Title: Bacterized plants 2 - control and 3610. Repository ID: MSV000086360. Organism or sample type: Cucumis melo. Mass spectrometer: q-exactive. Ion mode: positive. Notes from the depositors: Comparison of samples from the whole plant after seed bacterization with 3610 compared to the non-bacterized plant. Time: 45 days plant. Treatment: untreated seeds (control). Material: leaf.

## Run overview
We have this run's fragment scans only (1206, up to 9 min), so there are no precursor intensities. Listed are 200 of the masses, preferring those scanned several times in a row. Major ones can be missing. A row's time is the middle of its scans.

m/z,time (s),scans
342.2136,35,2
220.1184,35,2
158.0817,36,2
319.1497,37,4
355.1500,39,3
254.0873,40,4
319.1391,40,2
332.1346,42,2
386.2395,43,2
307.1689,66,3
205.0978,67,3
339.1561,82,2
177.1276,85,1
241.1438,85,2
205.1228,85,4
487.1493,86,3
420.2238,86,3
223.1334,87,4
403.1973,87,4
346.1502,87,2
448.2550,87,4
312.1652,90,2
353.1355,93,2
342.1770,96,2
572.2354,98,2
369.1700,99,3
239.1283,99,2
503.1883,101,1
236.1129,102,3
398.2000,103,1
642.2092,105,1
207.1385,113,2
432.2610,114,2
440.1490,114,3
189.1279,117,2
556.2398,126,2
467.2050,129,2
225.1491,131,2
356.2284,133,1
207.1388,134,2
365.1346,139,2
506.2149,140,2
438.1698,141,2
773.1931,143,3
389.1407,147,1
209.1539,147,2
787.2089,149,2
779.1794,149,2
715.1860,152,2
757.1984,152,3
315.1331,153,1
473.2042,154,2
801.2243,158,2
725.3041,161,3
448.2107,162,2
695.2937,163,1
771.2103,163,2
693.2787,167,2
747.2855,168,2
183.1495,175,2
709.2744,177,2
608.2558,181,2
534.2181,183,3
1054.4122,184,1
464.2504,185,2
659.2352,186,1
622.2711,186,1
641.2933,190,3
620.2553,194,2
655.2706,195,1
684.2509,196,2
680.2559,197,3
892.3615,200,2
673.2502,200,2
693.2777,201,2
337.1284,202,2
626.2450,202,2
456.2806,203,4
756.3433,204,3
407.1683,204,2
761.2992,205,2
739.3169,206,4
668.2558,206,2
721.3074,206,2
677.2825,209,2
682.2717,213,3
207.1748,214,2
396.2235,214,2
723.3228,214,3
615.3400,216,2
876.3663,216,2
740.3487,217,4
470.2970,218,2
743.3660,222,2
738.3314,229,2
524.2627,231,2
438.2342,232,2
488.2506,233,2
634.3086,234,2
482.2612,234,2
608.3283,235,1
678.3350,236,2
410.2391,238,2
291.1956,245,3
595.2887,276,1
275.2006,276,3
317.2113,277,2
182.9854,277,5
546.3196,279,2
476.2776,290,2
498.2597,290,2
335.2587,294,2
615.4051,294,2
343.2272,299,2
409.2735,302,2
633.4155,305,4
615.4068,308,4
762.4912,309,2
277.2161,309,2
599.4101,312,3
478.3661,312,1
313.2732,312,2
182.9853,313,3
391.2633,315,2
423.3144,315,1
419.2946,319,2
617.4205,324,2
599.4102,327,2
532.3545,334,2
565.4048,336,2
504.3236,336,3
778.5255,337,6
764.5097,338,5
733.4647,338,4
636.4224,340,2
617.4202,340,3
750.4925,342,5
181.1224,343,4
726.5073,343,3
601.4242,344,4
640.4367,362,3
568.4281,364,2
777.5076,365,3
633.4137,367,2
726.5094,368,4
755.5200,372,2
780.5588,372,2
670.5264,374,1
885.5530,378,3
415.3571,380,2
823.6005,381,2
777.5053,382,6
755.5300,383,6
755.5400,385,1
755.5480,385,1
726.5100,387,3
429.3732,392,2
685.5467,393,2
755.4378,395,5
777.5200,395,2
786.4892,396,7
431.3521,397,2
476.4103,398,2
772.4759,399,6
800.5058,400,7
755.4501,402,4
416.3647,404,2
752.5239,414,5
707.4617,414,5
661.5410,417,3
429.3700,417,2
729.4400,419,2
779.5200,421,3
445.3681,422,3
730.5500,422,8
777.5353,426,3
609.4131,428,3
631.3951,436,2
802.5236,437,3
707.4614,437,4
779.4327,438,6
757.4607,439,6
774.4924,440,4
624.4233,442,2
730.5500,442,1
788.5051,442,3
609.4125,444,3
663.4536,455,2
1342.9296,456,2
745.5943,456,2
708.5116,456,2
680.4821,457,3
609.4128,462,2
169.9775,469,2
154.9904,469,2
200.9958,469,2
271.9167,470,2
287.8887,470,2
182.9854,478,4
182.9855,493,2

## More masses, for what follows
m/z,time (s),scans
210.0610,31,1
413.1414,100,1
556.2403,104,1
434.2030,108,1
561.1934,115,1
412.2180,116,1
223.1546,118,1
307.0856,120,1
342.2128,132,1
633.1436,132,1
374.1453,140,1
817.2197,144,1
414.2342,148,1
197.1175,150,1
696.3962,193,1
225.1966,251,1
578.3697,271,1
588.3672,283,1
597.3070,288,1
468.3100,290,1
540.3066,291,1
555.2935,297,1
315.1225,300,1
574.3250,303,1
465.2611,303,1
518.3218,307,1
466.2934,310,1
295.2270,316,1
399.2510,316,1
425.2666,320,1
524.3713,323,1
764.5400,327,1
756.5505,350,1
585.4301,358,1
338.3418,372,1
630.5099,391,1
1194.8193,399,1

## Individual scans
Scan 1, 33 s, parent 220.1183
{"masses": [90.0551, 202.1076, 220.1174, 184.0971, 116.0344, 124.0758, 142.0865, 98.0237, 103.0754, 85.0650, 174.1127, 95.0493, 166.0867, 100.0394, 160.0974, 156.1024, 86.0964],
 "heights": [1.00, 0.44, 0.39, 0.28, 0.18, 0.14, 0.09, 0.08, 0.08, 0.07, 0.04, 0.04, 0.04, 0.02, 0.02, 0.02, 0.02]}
[M+H]+ of pantothenic acid (C9H17NO5); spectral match. CC(C)(CO)C(O)C(=O)NCCC(=O)O.
Annotated peaks: 85.0650 C5H9O+ | 86.0964 C5H12N+ | 90.0551 C3H8NO2+ | 95.0493 C6H7O+ | 98.0237 C4H4NO2+ | 100.0394 C4H6NO2+ | 103.0754 C5H11O2+ (*C(O)C(C)(C)CO) | 116.0344 C4H6NO3+ (*C(=O)NCCC(=O)O) | 124.0758 C7H10NO+ | 142.0865 C7H12NO2+ loss of C2H6O3 | 156.1024 C8H14NO2+ loss of CH2O2 + H2O | 160.0974 C7H14NO3+ (*CNC(=O)C(O)C(C)(C)CO) | 166.0867 C9H12NO2+ loss of 3 H2O | 174.1127 C8H16NO3+ loss of CH2O2 | 184.0971 C9H14NO3+ loss of 2 H2O | 202.1076 C9H16NO4+ loss of H2O | 220.1174 precursor

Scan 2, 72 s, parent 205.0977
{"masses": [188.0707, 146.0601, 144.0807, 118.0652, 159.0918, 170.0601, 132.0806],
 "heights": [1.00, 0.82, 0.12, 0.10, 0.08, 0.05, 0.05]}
Neutral formula C11H12N2O2 ([M+H]+); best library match Tryptophan, SMILES NC(Cc1c[nH]c2ccccc12)C(=O)O. Could also be O=C(O)CNCc1c[nH]c2ccccc12.
Annotated peaks: 118.0652 C8H8N+ loss of C3H5NO2 | 132.0806 C9H10N+ loss of C2H3NO2 | 144.0807 C10H10N+ loss of CH3NO2 | 146.0601 C9H8NO+ loss of C2H5NO | 159.0918 C10H11N2+ loss of CH2O2 | 170.0601 C11H8NO+ loss of H2O + NH3 | 188.0707 C11H10NO2+ loss of NH3

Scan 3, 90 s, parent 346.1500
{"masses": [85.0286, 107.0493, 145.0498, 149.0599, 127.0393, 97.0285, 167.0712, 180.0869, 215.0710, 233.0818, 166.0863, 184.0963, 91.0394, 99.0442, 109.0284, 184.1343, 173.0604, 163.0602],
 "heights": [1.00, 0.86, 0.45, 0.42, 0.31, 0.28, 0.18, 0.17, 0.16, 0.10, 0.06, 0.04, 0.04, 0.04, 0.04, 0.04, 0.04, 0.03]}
Tentatively O=C(O)CCc1ccc(OC2OC(CO)C(O)C(O)C2O)cc1 or a related isomer (C15H20O8, [M+NH4]+). Confidence 0.59.
Annotated peaks: 85.0286 C4H5O2+ | 97.0285 C5H5O2+ | 107.0493 C7H7O+ | 127.0393 C6H7O3+ | 145.0498 C6H9O4+ | 149.0599 C9H9O2+ | 166.0863 C9H12NO2+ | 167.0712 C9H11O3+ | 180.0869 C6H14NO5+ | 184.0963 C9H14NO3+ | 215.0710 C13H11O3+ | 233.0818 C13H13O4+

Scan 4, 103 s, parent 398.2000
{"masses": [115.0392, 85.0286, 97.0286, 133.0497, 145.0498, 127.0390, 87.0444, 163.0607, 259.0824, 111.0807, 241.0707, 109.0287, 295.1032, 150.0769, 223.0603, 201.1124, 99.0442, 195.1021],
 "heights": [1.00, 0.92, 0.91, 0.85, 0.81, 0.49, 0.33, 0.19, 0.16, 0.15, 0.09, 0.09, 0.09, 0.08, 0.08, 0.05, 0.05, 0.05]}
Tentatively C=C(C)CCOC1OC(COC2OCC(O)C(O)C2O)C(O)C(O)C1O or a related isomer (C16H28O10, [M+NH4]+). Confidence 0.52.
Candidates for C16H28O10 [M+NH4]+, with the chance of each: 8% C=C(C)CCOC1OC(COC2OCC(O)C(O)C2O)C(O)C(O)C1O | 5% C=C(C)CCOC1OC(COC2OC(CO)C(O)C2O)C(O)C(O)C1O | 5% CCC=CCOC1OC(COC2OCC(O)C(O)C2O)C(O)C(O)C1O | 82% something else
Annotated peaks: 85.0286 C4H5O2+ | 87.0444 C4H7O2+ | 97.0286 C5H5O2+ | 99.0442 C5H7O2+ | 109.0287 C6H5O2+ | 111.0807 C7H11O+ | 115.0392 C5H7O3+ | 127.0390 C6H7O3+ | 133.0497 C5H9O4+ | 145.0498 C6H9O4+ | 150.0769 C5H12NO4+ | 163.0607 C6H11O5+ | 195.1021 C11H15O3+ | 201.1124 C10H17O4+ | 295.1032 C11H19O9+

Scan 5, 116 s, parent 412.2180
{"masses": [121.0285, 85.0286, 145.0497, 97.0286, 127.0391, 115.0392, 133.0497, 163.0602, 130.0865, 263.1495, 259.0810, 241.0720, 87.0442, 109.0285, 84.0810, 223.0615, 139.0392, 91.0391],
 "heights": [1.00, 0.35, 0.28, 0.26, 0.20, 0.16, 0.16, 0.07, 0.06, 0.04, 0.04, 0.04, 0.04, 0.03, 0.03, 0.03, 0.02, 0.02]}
Tentatively 3-Hexenylvicianoside, CCC=CCCOC1OC(COC2OCC(O)C(O)C2O)C(O)C(O)C1O or a related isomer (C17H30O10, [M+NH4]+). Confidence 0.61.
Annotated peaks: 85.0286 C4H5O2+ | 97.0286 C5H5O2+ | 115.0392 C5H7O3+ | 121.0285 C7H5O2+ | 127.0391 C6H7O3+ | 133.0497 C5H9O4+ | 145.0497 C6H9O4+ | 163.0602 C6H11O5+ | 263.1495 C12H23O6+

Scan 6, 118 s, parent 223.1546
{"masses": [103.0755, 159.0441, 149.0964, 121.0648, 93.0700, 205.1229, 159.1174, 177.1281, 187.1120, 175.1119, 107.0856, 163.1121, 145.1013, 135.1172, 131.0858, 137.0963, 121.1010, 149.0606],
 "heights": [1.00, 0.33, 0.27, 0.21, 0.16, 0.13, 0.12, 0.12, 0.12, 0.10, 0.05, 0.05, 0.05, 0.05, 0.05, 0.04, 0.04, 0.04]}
Likely Tetraglyme, COCCOCCOCCOCCOC or a close isomer (C10H22O5, [M+H]+). Confidence 0.76.
Candidates for C10H22O5 [M+H]+, with the chance of each: 49% Tetraglyme, COCCOCCOCCOCCOC | 51% something else
Annotated peaks: 93.0700 C7H9+ | 103.0755 C5H11O2+ | 107.0856 C8H11+ | 121.0648 C8H9O+ | 137.0963 C9H13O+

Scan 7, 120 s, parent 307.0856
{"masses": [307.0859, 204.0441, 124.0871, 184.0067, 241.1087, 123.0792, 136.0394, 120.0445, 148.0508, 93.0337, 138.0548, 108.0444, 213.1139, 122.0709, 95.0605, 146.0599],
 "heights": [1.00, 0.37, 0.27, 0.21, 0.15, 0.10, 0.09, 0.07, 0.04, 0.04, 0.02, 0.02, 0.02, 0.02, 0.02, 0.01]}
[M+H]+ of C13H14N4O3S, probably Cc1cc(C)nc(NS(=O)(=O)c2ccc(NC=O)cc2)n1. Confidence 0.73.
Candidates for C13H14N4O3S [M+H]+, with the chance of each: 73% Cc1cc(C)nc(NS(=O)(=O)c2ccc(NC=O)cc2)n1 | 27% something else
Annotated peaks: 93.0337 C6H5O+ | 95.0605 C5H7N2+ | 108.0444 C6H6NO+ | 120.0445 C7H6NO+ (*c1ccc(NC=O)cc1) | 122.0709 C6H8N3+ (*Nc1nc(C)cc(C)n1) | 123.0792 C6H9N3+• | 124.0871 C6H10N3+ (*Nc1nc(C)cc(C)n1) | 136.0394 C7H6NO2+ | 138.0548 C7H8NO2+ | 148.0508 C7H6N3O+ | 184.0067 C7H6NO3S+ (*S(=O)(=O)c1ccc(NC=O)cc1) | 204.0441 C6H10N3O3S+ | 213.1139 C12H13N4+ loss of CH2O3S | 241.1087 C13H13N4O+ loss of H2O2S | 307.0859 precursor

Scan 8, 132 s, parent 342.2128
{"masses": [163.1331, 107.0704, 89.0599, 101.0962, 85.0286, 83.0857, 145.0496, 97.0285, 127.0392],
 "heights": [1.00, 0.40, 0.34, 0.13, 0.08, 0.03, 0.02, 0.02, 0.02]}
Likely CCCCOCCOCCOC1OC(CO)C(O)C(O)C1O or a close isomer (C14H28O8, [M+NH4]+). Confidence 0.74.
Annotated peaks: 85.0286 C4H5O2+ | 89.0599 C4H9O2+ | 101.0962 C6H13O+ | 107.0704 C4H11O3+ | 163.1331 C8H19O3+

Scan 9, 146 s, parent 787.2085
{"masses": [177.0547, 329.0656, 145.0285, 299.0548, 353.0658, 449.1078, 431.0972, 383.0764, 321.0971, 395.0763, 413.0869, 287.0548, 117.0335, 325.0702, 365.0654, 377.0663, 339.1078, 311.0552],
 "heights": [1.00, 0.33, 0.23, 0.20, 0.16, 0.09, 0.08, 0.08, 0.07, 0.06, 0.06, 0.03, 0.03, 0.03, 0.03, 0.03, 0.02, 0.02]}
[M+H]+ of C37H38O19: COc1cc(C=CC(=O)OCC2OC(OC3C(c4c(O)cc5oc(-c6ccc(O)c(O)c6)cc(=O)c5c4O)OC(CO)C(O)C3O)C(O)C(O)C2O)ccc1O, or an isomer much like it. Confidence 0.99.
Candidates for C37H38O19 [M+H]+, with the chance of each: 19% COc1cc(C=CC(=O)OCC2OC(OC3C(c4c(O)cc5oc(-c6ccc(O)c(O)c6)cc(=O)c5c4O)OC(CO)C(O)C3O)C(O)C(O)C2O)ccc1O | 8% 7-O-(6-feruoylglucosyl)isoorientin, COc1cc(C=CC(=O)OCC2OC(Oc3cc4oc(-c5ccc(O)c(O)c5)cc(=O)c4c(O)c3C3OC(CO)C(O)C(O)C3O)C(O)C(O)C2O)ccc1O | 73% something else
Annotated peaks: 145.0285 C9H5O2+ | 177.0547 C10H9O3+ | 299.0548 C16H11O6+ | 321.0971 C16H17O7+ | 329.0656 C17H13O7+ | 353.0658 C19H13O7+ | 383.0764 C20H15O8+ | 395.0763 C21H15O8+ | 413.0869 C21H17O9+ | 431.0972 C21H19O10+ | 449.1078 C21H21O11+

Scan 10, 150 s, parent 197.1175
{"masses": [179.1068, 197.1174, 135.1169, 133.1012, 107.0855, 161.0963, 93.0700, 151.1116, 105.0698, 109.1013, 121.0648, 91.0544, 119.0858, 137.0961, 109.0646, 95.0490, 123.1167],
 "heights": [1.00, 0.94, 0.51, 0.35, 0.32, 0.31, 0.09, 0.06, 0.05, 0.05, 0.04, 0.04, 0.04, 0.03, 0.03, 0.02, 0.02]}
[M+H]+, C11H16O3, C12(C)CC(O)CC(C)(C)C1=CC(=O)O2, Loliolide [level 2].
Annotated peaks: 91.0544 C7H7+ | 93.0700 C7H9+ | 95.0490 C6H7O+ | 105.0698 C8H9+ loss of C3H8O3 | 107.0855 C8H11+ loss of C3H6O3 | 109.0646 C7H9O+ loss of C4H8O2 | 109.1013 C8H13+ loss of C3H4O3 | 119.0858 C9H11+ loss of C2H6O3 | 121.0648 C8H9O+ loss of C3H8O2 | 123.1167 C9H15+ loss of C2H2O3 | 133.1012 C10H13+ loss of CH2O2 + H2O | 135.1169 C10H15+ loss of CH2O3 | 137.0961 C9H13O+ loss of C2H4O2 | 151.1116 C10H15O+ loss of CH2O2 | 161.0963 C11H13O+ loss of 2 H2O | 179.1068 C11H15O2+ loss of H2O | 197.1174 precursor

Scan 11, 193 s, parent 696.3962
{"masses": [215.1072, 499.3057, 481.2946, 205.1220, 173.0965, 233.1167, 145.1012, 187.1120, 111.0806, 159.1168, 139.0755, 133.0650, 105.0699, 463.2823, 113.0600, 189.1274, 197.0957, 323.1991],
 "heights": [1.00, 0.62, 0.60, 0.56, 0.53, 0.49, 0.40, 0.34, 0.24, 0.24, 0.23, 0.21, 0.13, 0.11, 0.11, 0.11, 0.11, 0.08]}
Likely arvenin III, CC(C)(O)C=CC(=O)C(C)(O)C1C(O)CC2(C)C3CC=C4C(CC(OC5OC(CO)C(O)C(O)C5O)C(=O)C4(C)C)C3(C)C(=O)CC12C or a close isomer (C36H54O12, [M+NH4]+). Confidence 0.80.
Annotated peaks: 105.0699 C8H9+ | 111.0806 C7H11O+ | 113.0600 C6H9O2+ | 133.0650 C9H9O+ | 139.0755 C8H11O2+ | 145.1012 C11H13+ | 159.1168 C12H15+ | 173.0965 C12H13O+ | 187.1120 C13H15O+ | 189.1274 C13H17O+ | 197.0957 C14H13O+ | 205.1220 C13H17O2+ | 215.1072 C14H15O2+ | 233.1167 C14H17O3+ | 499.3057 C30H43O6+

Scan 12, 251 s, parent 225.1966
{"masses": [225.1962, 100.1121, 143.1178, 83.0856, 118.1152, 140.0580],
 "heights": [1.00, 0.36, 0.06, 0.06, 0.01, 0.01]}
[M+H]+ of C13H24N2O: Dicyclohexylurea, O=C(NC1CCCCC1)NC1CCCCC1. Confidence 0.98.
Candidates for C13H24N2O [M+H]+, with the chance of each: 98% Dicyclohexylurea, O=C(NC1CCCCC1)NC1CCCCC1 | 2% something else
Annotated peaks: 83.0856 C6H11+ (*C1CCCCC1) | 100.1121 C6H14N+ (*NC1CCCCC1) | 143.1178 C7H15N2O+ (*NC(=O)NC1CCCCC1) | 225.1962 precursor

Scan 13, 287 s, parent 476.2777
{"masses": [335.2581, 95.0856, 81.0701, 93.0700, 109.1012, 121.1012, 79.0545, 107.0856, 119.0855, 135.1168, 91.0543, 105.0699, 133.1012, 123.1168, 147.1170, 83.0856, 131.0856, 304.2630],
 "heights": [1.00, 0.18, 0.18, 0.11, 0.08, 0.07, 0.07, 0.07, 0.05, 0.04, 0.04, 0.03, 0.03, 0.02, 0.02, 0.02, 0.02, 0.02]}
lysophosphatidylethanolamine; LPE 18:3; C23H42NO7P; [M+H]+.
Annotated peaks: 79.0545 C6H7+ | 81.0701 C6H9+ | 93.0700 C7H9+ | 95.0856 C7H11+ | 107.0856 C8H11+ | 109.1012 C8H13+ | 119.0855 C9H11+ | 121.1012 C9H13+ | 135.1168 C10H15+ | 335.2581 C21H35O3+

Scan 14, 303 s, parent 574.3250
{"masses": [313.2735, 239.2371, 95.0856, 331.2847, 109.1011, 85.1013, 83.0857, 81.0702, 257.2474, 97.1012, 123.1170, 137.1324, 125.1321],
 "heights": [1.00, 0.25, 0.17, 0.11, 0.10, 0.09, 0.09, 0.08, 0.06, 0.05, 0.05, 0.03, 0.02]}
Tentatively the lipid SQMG 16:0 (C25H48O11S, [M+NH4]+). Confidence 0.59.
Annotated peaks: 81.0702 C6H9+ | 83.0857 C6H11+ | 85.1013 C6H13+ | 95.0856 C7H11+ | 97.1012 C7H13+ | 109.1011 C8H13+ | 123.1170 C9H15+ | 239.2371 C16H31O+ | 257.2474 C16H33O2+ | 313.2735 C19H37O3+ | 331.2847 C19H39O4+

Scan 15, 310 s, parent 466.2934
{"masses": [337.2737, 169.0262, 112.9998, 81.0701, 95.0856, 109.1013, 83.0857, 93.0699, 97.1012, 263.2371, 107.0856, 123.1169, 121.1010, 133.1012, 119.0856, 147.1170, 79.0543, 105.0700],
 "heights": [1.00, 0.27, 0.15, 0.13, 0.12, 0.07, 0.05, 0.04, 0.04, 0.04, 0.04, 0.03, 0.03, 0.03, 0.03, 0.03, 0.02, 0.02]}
Tentatively CCCCCC=CCC=CCCCCCCCC(=O)OCC(O)COP(=O)(O)OC or a related isomer (C22H41O7P, [M+NH4]+). Confidence 0.52.
Annotated peaks: 81.0701 C6H9+ | 83.0857 C6H11+ | 93.0699 C7H9+ | 95.0856 C7H11+ | 97.1012 C7H13+ | 109.1013 C8H13+ | 112.9998 CH6O4P+ | 169.0262 C4H10O5P+ | 337.2737 C21H37O3+

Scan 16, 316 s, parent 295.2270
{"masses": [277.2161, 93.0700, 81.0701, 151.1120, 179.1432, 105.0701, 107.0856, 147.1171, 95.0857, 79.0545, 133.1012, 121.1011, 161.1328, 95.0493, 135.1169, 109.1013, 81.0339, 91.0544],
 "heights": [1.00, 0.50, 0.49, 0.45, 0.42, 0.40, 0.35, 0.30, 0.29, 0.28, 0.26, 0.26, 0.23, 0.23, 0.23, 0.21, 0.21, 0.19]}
Tentatively the lipid FA 18:3;O (C18H30O3, [M+H]+). Confidence 0.55.
Annotated peaks: 79.0545 C6H7+ | 81.0339 C5H5O+ | 81.0701 C6H9+ | 91.0544 C7H7+ | 93.0700 C7H9+ | 95.0493 C6H7O+ | 95.0857 C7H11+ | 105.0701 C8H9+ | 107.0856 C8H11+ | 109.1013 C8H13+ | 121.1011 C9H13+ | 133.1012 C10H13+ | 135.1169 C10H15+ | 147.1171 C11H15+ | 151.1120 C10H15O+ | 161.1328 C12H17+ | 179.1432 C12H19O+ | 277.2161 C18H29O2+ loss of H2O

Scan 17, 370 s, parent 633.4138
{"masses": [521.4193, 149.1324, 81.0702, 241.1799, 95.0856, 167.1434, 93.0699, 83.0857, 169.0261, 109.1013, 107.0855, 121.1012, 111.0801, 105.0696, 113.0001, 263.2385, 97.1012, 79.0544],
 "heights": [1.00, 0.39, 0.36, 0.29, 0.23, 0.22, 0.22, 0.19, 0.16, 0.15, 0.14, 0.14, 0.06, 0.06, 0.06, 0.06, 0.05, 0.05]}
Tentatively the lipid PA 30:2;O (C33H61O9P, [M+H]+). Confidence 0.66.
Annotated peaks: 79.0544 C6H7+ | 81.0702 C6H9+ | 83.0857 C6H11+ | 93.0699 C7H9+ | 95.0856 C7H11+ | 97.1012 C7H13+ | 105.0696 C8H9+ | 107.0855 C8H11+ | 109.1013 C8H13+ | 111.0801 C7H11O+ | 113.0001 CH6O4P+ | 121.1012 C9H13+ | 149.1324 C11H17+ | 167.1434 C11H19O+ | 169.0261 C4H10O5P+ | 241.1799 C14H25O3+ | 263.2385 C18H31O+ | 521.4193 C32H57O5+

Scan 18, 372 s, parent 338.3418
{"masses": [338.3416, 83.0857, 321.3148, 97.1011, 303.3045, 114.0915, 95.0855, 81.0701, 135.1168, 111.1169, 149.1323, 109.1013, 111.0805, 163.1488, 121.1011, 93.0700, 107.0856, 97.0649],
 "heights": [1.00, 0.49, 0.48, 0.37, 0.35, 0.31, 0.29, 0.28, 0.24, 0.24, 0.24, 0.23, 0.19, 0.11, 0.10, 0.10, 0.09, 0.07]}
[M+H]+ of FA 22:1 amide, C22H43NO. Confidence 0.95.
Annotated peaks: 81.0701 C6H9+ | 83.0857 C6H11+ | 93.0700 C7H9+ | 95.0855 C7H11+ | 97.0649 C6H9O+ | 97.1011 C7H13+ | 107.0856 C8H11+ | 109.1013 C8H13+ | 111.0805 C7H11O+ | 111.1169 C8H15+ | 114.0915 C6H12NO+ | 121.1011 C9H13+ | 135.1168 C10H15+ | 149.1323 C11H17+ | 163.1488 C12H19+ | 303.3045 C22H39+ loss of H2O + NH3 | 321.3148 C22H41O+ loss of NH3 | 338.3416 precursor

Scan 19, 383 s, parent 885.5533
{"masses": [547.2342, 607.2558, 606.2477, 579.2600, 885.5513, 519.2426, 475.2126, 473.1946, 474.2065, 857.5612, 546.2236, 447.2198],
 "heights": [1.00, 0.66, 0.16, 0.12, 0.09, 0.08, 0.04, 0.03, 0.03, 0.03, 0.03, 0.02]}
Tentatively Pheophytin-b, C=Cc1c(C)c2cc3nc(c4c5[nH]c(cc6nc(cc1[nH]2)C(C=O)=C6CC)c(C)c5C(=O)C4C(=O)OC)C(CCC(=O)OCC=C(C)CCCC(C)CCCC(C)CCCC(C)C)C3C or a related isomer (C55H72N4O6, [M+H]+). Confidence 0.67. Class: Tetrapyrroles and derivatives.
Annotated peaks: 547.2342 C33H31N4O4+ | 579.2600 C34H35N4O5+ | 606.2477 C35H34N4O6+• | 607.2558 C35H35N4O6+ | 885.5513 precursor

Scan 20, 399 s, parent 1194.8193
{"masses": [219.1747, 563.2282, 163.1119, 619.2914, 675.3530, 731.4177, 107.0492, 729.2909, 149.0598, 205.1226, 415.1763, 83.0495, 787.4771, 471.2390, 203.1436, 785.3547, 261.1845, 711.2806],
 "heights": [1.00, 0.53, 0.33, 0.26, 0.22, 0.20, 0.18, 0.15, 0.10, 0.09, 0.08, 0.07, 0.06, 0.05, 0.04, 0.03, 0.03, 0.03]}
[M+NH4]+ of C73H108O12, probably Antioxidant 1010, CC(C)(C)c1cc(CCC(=O)OCC(COC(=O)CCc2cc(C(C)(C)C)c(O)c(C(C)(C)C)c2)(COC(=O)CCc2cc(C(C)(C)C)c(O)c(C(C)(C)C)c2)COC(=O)CCc2cc(C(C)(C)C)c(O)c(C(C)(C)C)c2)cc(C(C)(C)C)c1O. Confidence 0.85.
Candidates for C73H108O12 [M+NH4]+, with the chance of each: 85% Antioxidant 1010, CC(C)(C)c1cc(CCC(=O)OCC(COC(=O)CCc2cc(C(C)(C)C)c(O)c(C(C)(C)C)c2)(COC(=O)CCc2cc(C(C)(C)C)c(O)c(C(C)(C)C)c2)COC(=O)CCc2cc(C(C)(C)C)c(O)c(C(C)(C)C)c2)cc(C(C)(C)C)c1O | 15% something else
Annotated peaks: 83.0495 C5H7O+ | 107.0492 C7H7O+ hydroxybenzyl | 149.0598 C9H9O2+ | 163.1119 C11H15O+ | 205.1226 C13H17O2+ | 219.1747 C15H23O+ (*Cc1cc(C(C)(C)C)c(O)c(C(C)(C)C)c1) | 415.1763 C23H27O7+ | 471.2390 C27H35O7+ | 675.3530 C40H51O9+ | 729.2909 C41H45O12+ | 731.4177 C44H59O9+ | 787.4771 C48H67O9+

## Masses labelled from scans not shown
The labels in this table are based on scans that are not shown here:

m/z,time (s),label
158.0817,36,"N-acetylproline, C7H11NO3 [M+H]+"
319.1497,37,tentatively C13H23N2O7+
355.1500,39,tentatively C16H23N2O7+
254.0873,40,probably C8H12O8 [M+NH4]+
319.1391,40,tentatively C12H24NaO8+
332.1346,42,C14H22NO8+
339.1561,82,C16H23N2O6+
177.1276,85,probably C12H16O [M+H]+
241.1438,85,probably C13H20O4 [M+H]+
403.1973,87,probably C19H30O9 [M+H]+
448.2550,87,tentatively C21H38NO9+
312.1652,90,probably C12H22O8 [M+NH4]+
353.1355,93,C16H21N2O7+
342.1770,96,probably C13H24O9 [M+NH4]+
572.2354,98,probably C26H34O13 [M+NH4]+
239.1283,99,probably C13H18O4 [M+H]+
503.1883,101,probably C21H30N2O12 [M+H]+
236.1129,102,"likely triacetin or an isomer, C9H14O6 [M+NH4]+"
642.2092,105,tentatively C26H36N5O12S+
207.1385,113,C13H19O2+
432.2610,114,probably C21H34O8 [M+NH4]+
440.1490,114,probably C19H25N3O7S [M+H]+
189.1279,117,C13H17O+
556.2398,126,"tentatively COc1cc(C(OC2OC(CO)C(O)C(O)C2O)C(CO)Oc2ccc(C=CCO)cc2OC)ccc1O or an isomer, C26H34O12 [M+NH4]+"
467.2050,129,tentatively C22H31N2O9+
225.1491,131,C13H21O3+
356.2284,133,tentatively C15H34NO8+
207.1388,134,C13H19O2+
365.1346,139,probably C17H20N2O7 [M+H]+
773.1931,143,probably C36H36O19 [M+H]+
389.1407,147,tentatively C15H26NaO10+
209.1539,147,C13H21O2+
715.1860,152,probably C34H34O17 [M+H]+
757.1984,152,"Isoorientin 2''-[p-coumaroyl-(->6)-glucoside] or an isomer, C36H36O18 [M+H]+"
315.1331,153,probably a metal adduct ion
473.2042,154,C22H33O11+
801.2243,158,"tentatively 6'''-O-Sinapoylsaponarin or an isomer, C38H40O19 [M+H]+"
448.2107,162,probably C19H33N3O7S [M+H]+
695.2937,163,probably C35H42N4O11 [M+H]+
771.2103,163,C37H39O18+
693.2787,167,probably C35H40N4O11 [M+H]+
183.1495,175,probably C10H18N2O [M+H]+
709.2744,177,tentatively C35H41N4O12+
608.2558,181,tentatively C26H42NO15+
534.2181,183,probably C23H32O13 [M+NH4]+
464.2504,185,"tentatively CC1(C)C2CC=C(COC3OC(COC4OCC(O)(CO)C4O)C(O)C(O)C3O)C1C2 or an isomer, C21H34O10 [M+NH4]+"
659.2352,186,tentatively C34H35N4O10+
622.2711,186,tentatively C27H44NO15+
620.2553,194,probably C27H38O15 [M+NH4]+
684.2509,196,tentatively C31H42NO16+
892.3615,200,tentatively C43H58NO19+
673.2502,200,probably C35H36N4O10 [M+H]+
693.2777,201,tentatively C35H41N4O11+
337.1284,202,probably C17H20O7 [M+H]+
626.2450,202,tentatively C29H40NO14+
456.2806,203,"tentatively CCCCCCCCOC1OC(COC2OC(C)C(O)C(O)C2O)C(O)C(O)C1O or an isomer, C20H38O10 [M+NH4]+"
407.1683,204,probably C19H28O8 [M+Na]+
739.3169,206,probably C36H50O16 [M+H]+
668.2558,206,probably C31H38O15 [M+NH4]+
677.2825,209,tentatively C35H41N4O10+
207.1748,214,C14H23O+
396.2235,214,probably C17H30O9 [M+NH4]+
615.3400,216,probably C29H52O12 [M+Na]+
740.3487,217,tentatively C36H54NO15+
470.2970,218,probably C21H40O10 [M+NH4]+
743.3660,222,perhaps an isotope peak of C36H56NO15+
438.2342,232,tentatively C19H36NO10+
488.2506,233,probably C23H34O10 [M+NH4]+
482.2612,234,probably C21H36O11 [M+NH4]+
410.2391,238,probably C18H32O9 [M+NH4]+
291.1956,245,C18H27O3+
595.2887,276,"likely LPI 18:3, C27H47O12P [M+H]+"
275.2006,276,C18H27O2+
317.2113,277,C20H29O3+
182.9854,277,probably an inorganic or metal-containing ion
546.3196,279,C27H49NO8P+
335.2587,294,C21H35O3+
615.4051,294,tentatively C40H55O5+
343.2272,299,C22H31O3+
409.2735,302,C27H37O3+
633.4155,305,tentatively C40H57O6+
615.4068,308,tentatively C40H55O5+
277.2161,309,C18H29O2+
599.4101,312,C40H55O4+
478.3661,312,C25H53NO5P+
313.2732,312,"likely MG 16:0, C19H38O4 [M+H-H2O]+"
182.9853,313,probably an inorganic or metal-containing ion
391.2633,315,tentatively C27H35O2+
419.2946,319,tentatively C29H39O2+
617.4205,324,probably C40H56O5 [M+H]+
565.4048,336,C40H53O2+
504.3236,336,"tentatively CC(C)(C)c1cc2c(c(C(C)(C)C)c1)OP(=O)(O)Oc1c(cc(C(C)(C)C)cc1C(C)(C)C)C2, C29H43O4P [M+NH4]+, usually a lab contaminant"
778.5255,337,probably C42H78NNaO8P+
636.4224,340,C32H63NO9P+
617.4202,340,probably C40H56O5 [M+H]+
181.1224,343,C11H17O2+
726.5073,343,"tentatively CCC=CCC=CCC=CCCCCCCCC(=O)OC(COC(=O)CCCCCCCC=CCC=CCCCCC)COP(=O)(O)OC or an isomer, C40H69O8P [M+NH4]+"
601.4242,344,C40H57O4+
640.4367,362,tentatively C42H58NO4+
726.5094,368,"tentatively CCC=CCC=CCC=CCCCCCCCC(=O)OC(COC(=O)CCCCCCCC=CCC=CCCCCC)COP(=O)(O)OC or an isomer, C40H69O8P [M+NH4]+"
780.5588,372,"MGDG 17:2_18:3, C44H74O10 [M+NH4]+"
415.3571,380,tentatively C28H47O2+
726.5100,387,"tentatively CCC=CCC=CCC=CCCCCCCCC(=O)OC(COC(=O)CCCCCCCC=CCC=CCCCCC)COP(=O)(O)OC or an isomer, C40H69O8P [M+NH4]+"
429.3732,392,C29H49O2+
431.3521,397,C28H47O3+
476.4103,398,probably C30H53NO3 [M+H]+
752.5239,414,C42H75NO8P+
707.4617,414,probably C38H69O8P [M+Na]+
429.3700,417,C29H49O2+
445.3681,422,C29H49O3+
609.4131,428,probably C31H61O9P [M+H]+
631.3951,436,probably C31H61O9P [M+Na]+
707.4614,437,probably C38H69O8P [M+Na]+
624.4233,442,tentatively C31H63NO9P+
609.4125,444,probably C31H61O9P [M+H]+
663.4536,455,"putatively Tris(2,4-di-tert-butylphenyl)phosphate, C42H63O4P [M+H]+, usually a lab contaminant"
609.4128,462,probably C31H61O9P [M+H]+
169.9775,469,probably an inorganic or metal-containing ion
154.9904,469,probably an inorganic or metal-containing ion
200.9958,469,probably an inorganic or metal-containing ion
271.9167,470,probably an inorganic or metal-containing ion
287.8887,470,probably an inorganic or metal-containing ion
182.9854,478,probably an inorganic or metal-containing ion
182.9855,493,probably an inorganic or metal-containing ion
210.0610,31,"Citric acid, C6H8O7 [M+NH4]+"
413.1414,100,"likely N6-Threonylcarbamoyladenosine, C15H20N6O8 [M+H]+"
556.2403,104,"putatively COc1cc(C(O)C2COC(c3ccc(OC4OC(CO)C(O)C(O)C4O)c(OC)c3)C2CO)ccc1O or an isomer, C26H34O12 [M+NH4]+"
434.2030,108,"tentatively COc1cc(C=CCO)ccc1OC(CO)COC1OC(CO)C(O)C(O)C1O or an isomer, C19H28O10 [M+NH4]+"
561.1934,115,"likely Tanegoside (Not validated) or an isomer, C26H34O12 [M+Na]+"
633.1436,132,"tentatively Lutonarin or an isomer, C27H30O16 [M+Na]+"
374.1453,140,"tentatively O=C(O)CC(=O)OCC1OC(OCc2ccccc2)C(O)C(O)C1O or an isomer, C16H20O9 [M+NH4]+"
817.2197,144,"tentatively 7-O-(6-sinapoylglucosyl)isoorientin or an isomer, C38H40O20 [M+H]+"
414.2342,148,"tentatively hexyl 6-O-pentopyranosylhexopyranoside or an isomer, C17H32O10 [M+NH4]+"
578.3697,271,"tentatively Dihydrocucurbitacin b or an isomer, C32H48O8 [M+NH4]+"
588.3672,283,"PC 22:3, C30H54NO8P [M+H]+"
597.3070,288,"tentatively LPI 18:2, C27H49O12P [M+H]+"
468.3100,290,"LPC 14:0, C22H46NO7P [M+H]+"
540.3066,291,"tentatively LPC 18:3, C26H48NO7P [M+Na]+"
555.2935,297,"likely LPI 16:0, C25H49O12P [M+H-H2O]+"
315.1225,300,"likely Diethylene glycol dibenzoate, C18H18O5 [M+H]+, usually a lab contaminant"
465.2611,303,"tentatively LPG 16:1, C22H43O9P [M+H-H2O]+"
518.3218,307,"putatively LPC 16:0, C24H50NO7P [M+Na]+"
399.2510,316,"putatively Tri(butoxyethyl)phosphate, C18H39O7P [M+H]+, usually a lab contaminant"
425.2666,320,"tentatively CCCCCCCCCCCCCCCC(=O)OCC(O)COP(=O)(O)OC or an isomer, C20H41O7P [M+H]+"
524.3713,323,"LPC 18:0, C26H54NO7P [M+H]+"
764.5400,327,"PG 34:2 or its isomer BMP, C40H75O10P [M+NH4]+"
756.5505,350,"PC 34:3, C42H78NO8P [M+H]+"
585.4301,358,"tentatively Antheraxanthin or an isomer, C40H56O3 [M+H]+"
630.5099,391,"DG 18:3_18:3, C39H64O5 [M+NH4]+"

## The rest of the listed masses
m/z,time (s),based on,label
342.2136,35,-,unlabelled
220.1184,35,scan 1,"putatively pantothenic acid, C9H17NO5 [M+H]+"
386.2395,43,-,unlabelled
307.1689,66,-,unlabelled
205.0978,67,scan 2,"putatively Tryptophan or an isomer, C11H12N2O2 [M+H]+"
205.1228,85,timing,probably [M+H-2H2O]+ of the molecule that gives 241.1438 (C13H20O4)
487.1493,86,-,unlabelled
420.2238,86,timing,probably [M+NH4]+ of the molecule that gives 403.1973 (C19H30O9)
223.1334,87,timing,probably [M+H-H2O]+ of the molecule that gives 241.1438 (C13H20O4)
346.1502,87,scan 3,"tentatively O=C(O)CCc1ccc(OC2OC(CO)C(O)C(O)C2O)cc1 or an isomer, C15H20O8 [M+NH4]+"
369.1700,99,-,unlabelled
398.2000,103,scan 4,"tentatively C=C(C)CCOC1OC(COC2OCC(O)C(O)C2O)C(O)C(O)C1O or an isomer, C16H28O10 [M+NH4]+"
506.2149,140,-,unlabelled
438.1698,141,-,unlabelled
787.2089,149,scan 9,"COc1cc(C=CC(=O)OCC2OC(OC3C(c4c(O)cc5oc(-c6ccc(O)c(O)c6)cc(=O)c5c4O)OC(CO)C(O)C3O)C(O)C(O)C2O)ccc1O or an isomer, C37H38O19 [M+H]+"
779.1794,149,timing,probably [M+Na]+ of the molecule that gives 757.1984 (C36H36O18)
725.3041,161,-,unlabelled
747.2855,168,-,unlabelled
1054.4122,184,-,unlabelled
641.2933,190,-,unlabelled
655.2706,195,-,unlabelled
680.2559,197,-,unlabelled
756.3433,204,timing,probably [M+NH4]+ of the molecule that gives 739.3169 (C36H50O16)
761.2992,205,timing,probably [M+Na]+ of the molecule that gives 739.3169 (C36H50O16)
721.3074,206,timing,probably [M+H-H2O]+ of the molecule that gives 739.3169 (C36H50O16)
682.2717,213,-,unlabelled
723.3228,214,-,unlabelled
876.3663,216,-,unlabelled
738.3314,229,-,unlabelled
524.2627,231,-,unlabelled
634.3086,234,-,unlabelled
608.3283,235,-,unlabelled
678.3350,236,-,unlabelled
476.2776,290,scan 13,"LPE 18:3, C23H42NO7P [M+H]+"
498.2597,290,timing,probably [M+Na]+ of the molecule that gives 476.2776 (LPE 18:3)
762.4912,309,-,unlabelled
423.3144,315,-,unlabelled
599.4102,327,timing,probably [M+H-H2O]+ of the molecule that gives 617.4205 (C40H56O5)
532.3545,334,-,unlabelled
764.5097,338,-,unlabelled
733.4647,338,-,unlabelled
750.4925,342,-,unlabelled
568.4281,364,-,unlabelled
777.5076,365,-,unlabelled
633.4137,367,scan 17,"tentatively PA 30:2;O, C33H61O9P [M+H]+"
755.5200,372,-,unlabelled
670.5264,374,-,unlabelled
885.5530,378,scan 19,"tentatively Pheophytin-b or an isomer, C55H72N4O6 [M+H]+"
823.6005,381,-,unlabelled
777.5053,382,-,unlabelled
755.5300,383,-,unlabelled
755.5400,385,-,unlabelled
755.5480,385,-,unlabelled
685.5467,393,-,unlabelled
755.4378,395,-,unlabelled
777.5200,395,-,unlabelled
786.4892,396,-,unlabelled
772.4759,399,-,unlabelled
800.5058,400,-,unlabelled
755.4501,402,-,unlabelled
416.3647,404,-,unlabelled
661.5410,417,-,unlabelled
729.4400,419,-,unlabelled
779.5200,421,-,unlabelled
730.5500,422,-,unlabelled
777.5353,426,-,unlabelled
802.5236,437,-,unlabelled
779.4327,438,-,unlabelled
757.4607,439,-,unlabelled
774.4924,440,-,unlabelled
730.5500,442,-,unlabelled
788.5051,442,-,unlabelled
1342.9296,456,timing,"probably [2M+NH4]+ of the molecule that gives 663.4536 (putatively Tris(2,4-di-tert-butylphenyl)phosphate), usually a lab contaminant"
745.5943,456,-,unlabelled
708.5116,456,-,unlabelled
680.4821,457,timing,"probably [M+NH4]+ of the molecule that gives 663.4536 (putatively Tris(2,4-di-tert-butylphenyl)phosphate), usually a lab contaminant"
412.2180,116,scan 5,"tentatively 3-Hexenylvicianoside or an isomer, C17H30O10 [M+NH4]+"
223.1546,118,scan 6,"likely Tetraglyme or an isomer, C10H22O5 [M+H]+, usually a lab contaminant"
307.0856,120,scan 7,"likely Cc1cc(C)nc(NS(=O)(=O)c2ccc(NC=O)cc2)n1, C13H14N4O3S [M+H]+"
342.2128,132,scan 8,"likely CCCCOCCOCCOC1OC(CO)C(O)C(O)C1O or an isomer, C14H28O8 [M+NH4]+, usually a lab contaminant"
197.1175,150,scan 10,"putatively Loliolide, C11H16O3 [M+H]+"
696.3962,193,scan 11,"likely arvenin III or an isomer, C36H54O12 [M+NH4]+"
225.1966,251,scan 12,"Dicyclohexylurea, C13H24N2O [M+H]+, usually a lab contaminant"
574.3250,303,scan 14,"tentatively SQMG 16:0, C25H48O11S [M+NH4]+"
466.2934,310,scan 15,"tentatively CCCCCC=CCC=CCCCCCCCC(=O)OCC(O)COP(=O)(O)OC or an isomer, C22H41O7P [M+NH4]+"
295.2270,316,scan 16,"tentatively FA 18:3;O, C18H30O3 [M+H]+"
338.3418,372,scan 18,"FA 22:1 amide, C22H43NO [M+H]+, usually a lab contaminant"
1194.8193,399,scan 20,"likely Antioxidant 1010, C73H108O12 [M+NH4]+, usually a lab contaminant"

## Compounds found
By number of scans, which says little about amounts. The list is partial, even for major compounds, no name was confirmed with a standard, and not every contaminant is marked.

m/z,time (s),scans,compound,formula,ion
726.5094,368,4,tentatively CCC=CCC=CCC=CCCCCCCCC(=O)OC(COC(=O)CCCCCCCC=CCC=CCCCCC)COP(=O)(O)OC or an isomer,C40H69O8P,[M+NH4]+
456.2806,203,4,tentatively CCCCCCCCOC1OC(COC2OC(C)C(O)C(O)C2O)C(O)C(O)C1O or an isomer,C20H38O10,[M+NH4]+
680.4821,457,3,"putatively Tris(2,4-di-tert-butylphenyl)phosphate, usually a lab contaminant",C42H63O4P,probably [M+NH4]+
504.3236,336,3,"tentatively CC(C)(C)c1cc2c(c(C(C)(C)C)c1)OP(=O)(O)Oc1c(cc(C(C)(C)C)cc1C(C)(C)C)C2, usually a lab contaminant",C29H43O4P,[M+NH4]+
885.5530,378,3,tentatively Pheophytin-b or an isomer,C55H72N4O6,[M+H]+
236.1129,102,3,likely triacetin or an isomer,C9H14O6,[M+NH4]+
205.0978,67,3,putatively Tryptophan or an isomer,C11H12N2O2,[M+H]+
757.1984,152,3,Isoorientin 2''-[p-coumaroyl-(->6)-glucoside] or an isomer,C36H36O18,[M+H]+
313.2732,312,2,likely MG 16:0,C19H38O4,[M+H-H2O]+
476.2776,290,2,LPE 18:3,C23H42NO7P,[M+H]+
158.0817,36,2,N-acetylproline,C7H11NO3,[M+H]+
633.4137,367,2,tentatively PA 30:2;O,C33H61O9P,[M+H]+
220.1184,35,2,putatively pantothenic acid,C9H17NO5,[M+H]+
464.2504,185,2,tentatively CC1(C)C2CC=C(COC3OC(COC4OCC(O)(CO)C4O)C(O)C(O)C3O)C1C2 or an isomer,C21H34O10,[M+NH4]+
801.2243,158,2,tentatively 6'''-O-Sinapoylsaponarin or an isomer,C38H40O19,[M+H]+
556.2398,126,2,tentatively COc1cc(C(OC2OC(CO)C(O)C(O)C2O)C(CO)Oc2ccc(C=CCO)cc2OC)ccc1O or an isomer,C26H34O12,[M+NH4]+
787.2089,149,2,COc1cc(C=CC(=O)OCC2OC(OC3C(c4c(O)cc5oc(-c6ccc(O)c(O)c6)cc(=O)c5c4O)OC(CO)C(O)C3O)C(O)C(O)C2O)ccc1O or an isomer,C37H38O19,[M+H]+
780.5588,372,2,MGDG 17:2_18:3,C44H74O10,[M+NH4]+
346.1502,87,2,tentatively O=C(O)CCc1ccc(OC2OC(CO)C(O)C(O)C2O)cc1 or an isomer,C15H20O8,[M+NH4]+
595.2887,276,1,likely LPI 18:3,C27H47O12P,[M+H]+
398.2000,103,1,tentatively C=C(C)CCOC1OC(COC2OCC(O)C(O)C2O)C(O)C(O)C1O or an isomer,C16H28O10,[M+NH4]+
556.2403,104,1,putatively COc1cc(C(O)C2COC(c3ccc(OC4OC(CO)C(O)C(O)C4O)c(OC)c3)C2CO)ccc1O or an isomer,C26H34O12,[M+NH4]+
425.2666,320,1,tentatively CCCCCCCCCCCCCCCC(=O)OCC(O)COP(=O)(O)OC or an isomer,C20H41O7P,[M+H]+
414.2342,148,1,tentatively hexyl 6-O-pentopyranosylhexopyranoside or an isomer,C17H32O10,[M+NH4]+
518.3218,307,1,putatively LPC 16:0,C24H50NO7P,[M+Na]+
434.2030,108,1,tentatively COc1cc(C=CCO)ccc1OC(CO)COC1OC(CO)C(O)C(O)C1O or an isomer,C19H28O10,[M+NH4]+
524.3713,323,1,LPC 18:0,C26H54NO7P,[M+H]+
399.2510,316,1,"putatively Tri(butoxyethyl)phosphate, usually a lab contaminant",C18H39O7P,[M+H]+
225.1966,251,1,"Dicyclohexylurea, usually a lab contaminant",C13H24N2O,[M+H]+
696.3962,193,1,likely arvenin III or an isomer,C36H54O12,[M+NH4]+
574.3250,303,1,tentatively SQMG 16:0,C25H48O11S,[M+NH4]+
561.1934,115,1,likely Tanegoside (Not validated) or an isomer,C26H34O12,[M+Na]+
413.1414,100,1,likely N6-Threonylcarbamoyladenosine,C15H20N6O8,[M+H]+
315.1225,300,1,"likely Diethylene glycol dibenzoate, usually a lab contaminant",C18H18O5,[M+H]+
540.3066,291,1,tentatively LPC 18:3,C26H48NO7P,[M+Na]+
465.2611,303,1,tentatively LPG 16:1,C22H43O9P,[M+H-H2O]+
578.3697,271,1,tentatively Dihydrocucurbitacin b or an isomer,C32H48O8,[M+NH4]+
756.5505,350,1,PC 34:3,C42H78NO8P,[M+H]+
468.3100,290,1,LPC 14:0,C22H46NO7P,[M+H]+
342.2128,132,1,"likely CCCCOCCOCCOC1OC(CO)C(O)C(O)C1O or an isomer, usually a lab contaminant",C14H28O8,[M+NH4]+
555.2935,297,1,likely LPI 16:0,C25H49O12P,[M+H-H2O]+
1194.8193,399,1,"likely Antioxidant 1010, usually a lab contaminant",C73H108O12,[M+NH4]+
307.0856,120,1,likely Cc1cc(C)nc(NS(=O)(=O)c2ccc(NC=O)cc2)n1,C13H14N4O3S,[M+H]+
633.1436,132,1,tentatively Lutonarin or an isomer,C27H30O16,[M+Na]+
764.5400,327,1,PG 34:2 or its isomer BMP,C40H75O10P,[M+NH4]+
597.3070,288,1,tentatively LPI 18:2,C27H49O12P,[M+H]+
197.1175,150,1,putatively Loliolide,C11H16O3,[M+H]+
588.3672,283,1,PC 22:3,C30H54NO8P,[M+H]+
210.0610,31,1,Citric acid,C6H8O7,[M+NH4]+
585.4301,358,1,tentatively Antheraxanthin or an isomer,C40H56O3,[M+H]+
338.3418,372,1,"FA 22:1 amide, usually a lab contaminant",C22H43NO,[M+H]+
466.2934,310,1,tentatively CCCCCC=CCC=CCCCCCCCC(=O)OCC(O)COP(=O)(O)OC or an isomer,C22H41O7P,[M+NH4]+
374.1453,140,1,tentatively O=C(O)CC(=O)OCC1OC(OCc2ccccc2)C(O)C(O)C1O or an isomer,C16H20O9,[M+NH4]+
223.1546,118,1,"likely Tetraglyme or an isomer, usually a lab contaminant",C10H22O5,[M+H]+
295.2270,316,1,tentatively FA 18:3;O,C18H30O3,[M+H]+
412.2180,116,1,tentatively 3-Hexenylvicianoside or an isomer,C17H30O10,[M+NH4]+
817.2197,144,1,tentatively 7-O-(6-sinapoylglucosyl)isoorientin or an isomer,C38H40O20,[M+H]+
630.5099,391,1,DG 18:3_18:3,C39H64O5,[M+NH4]+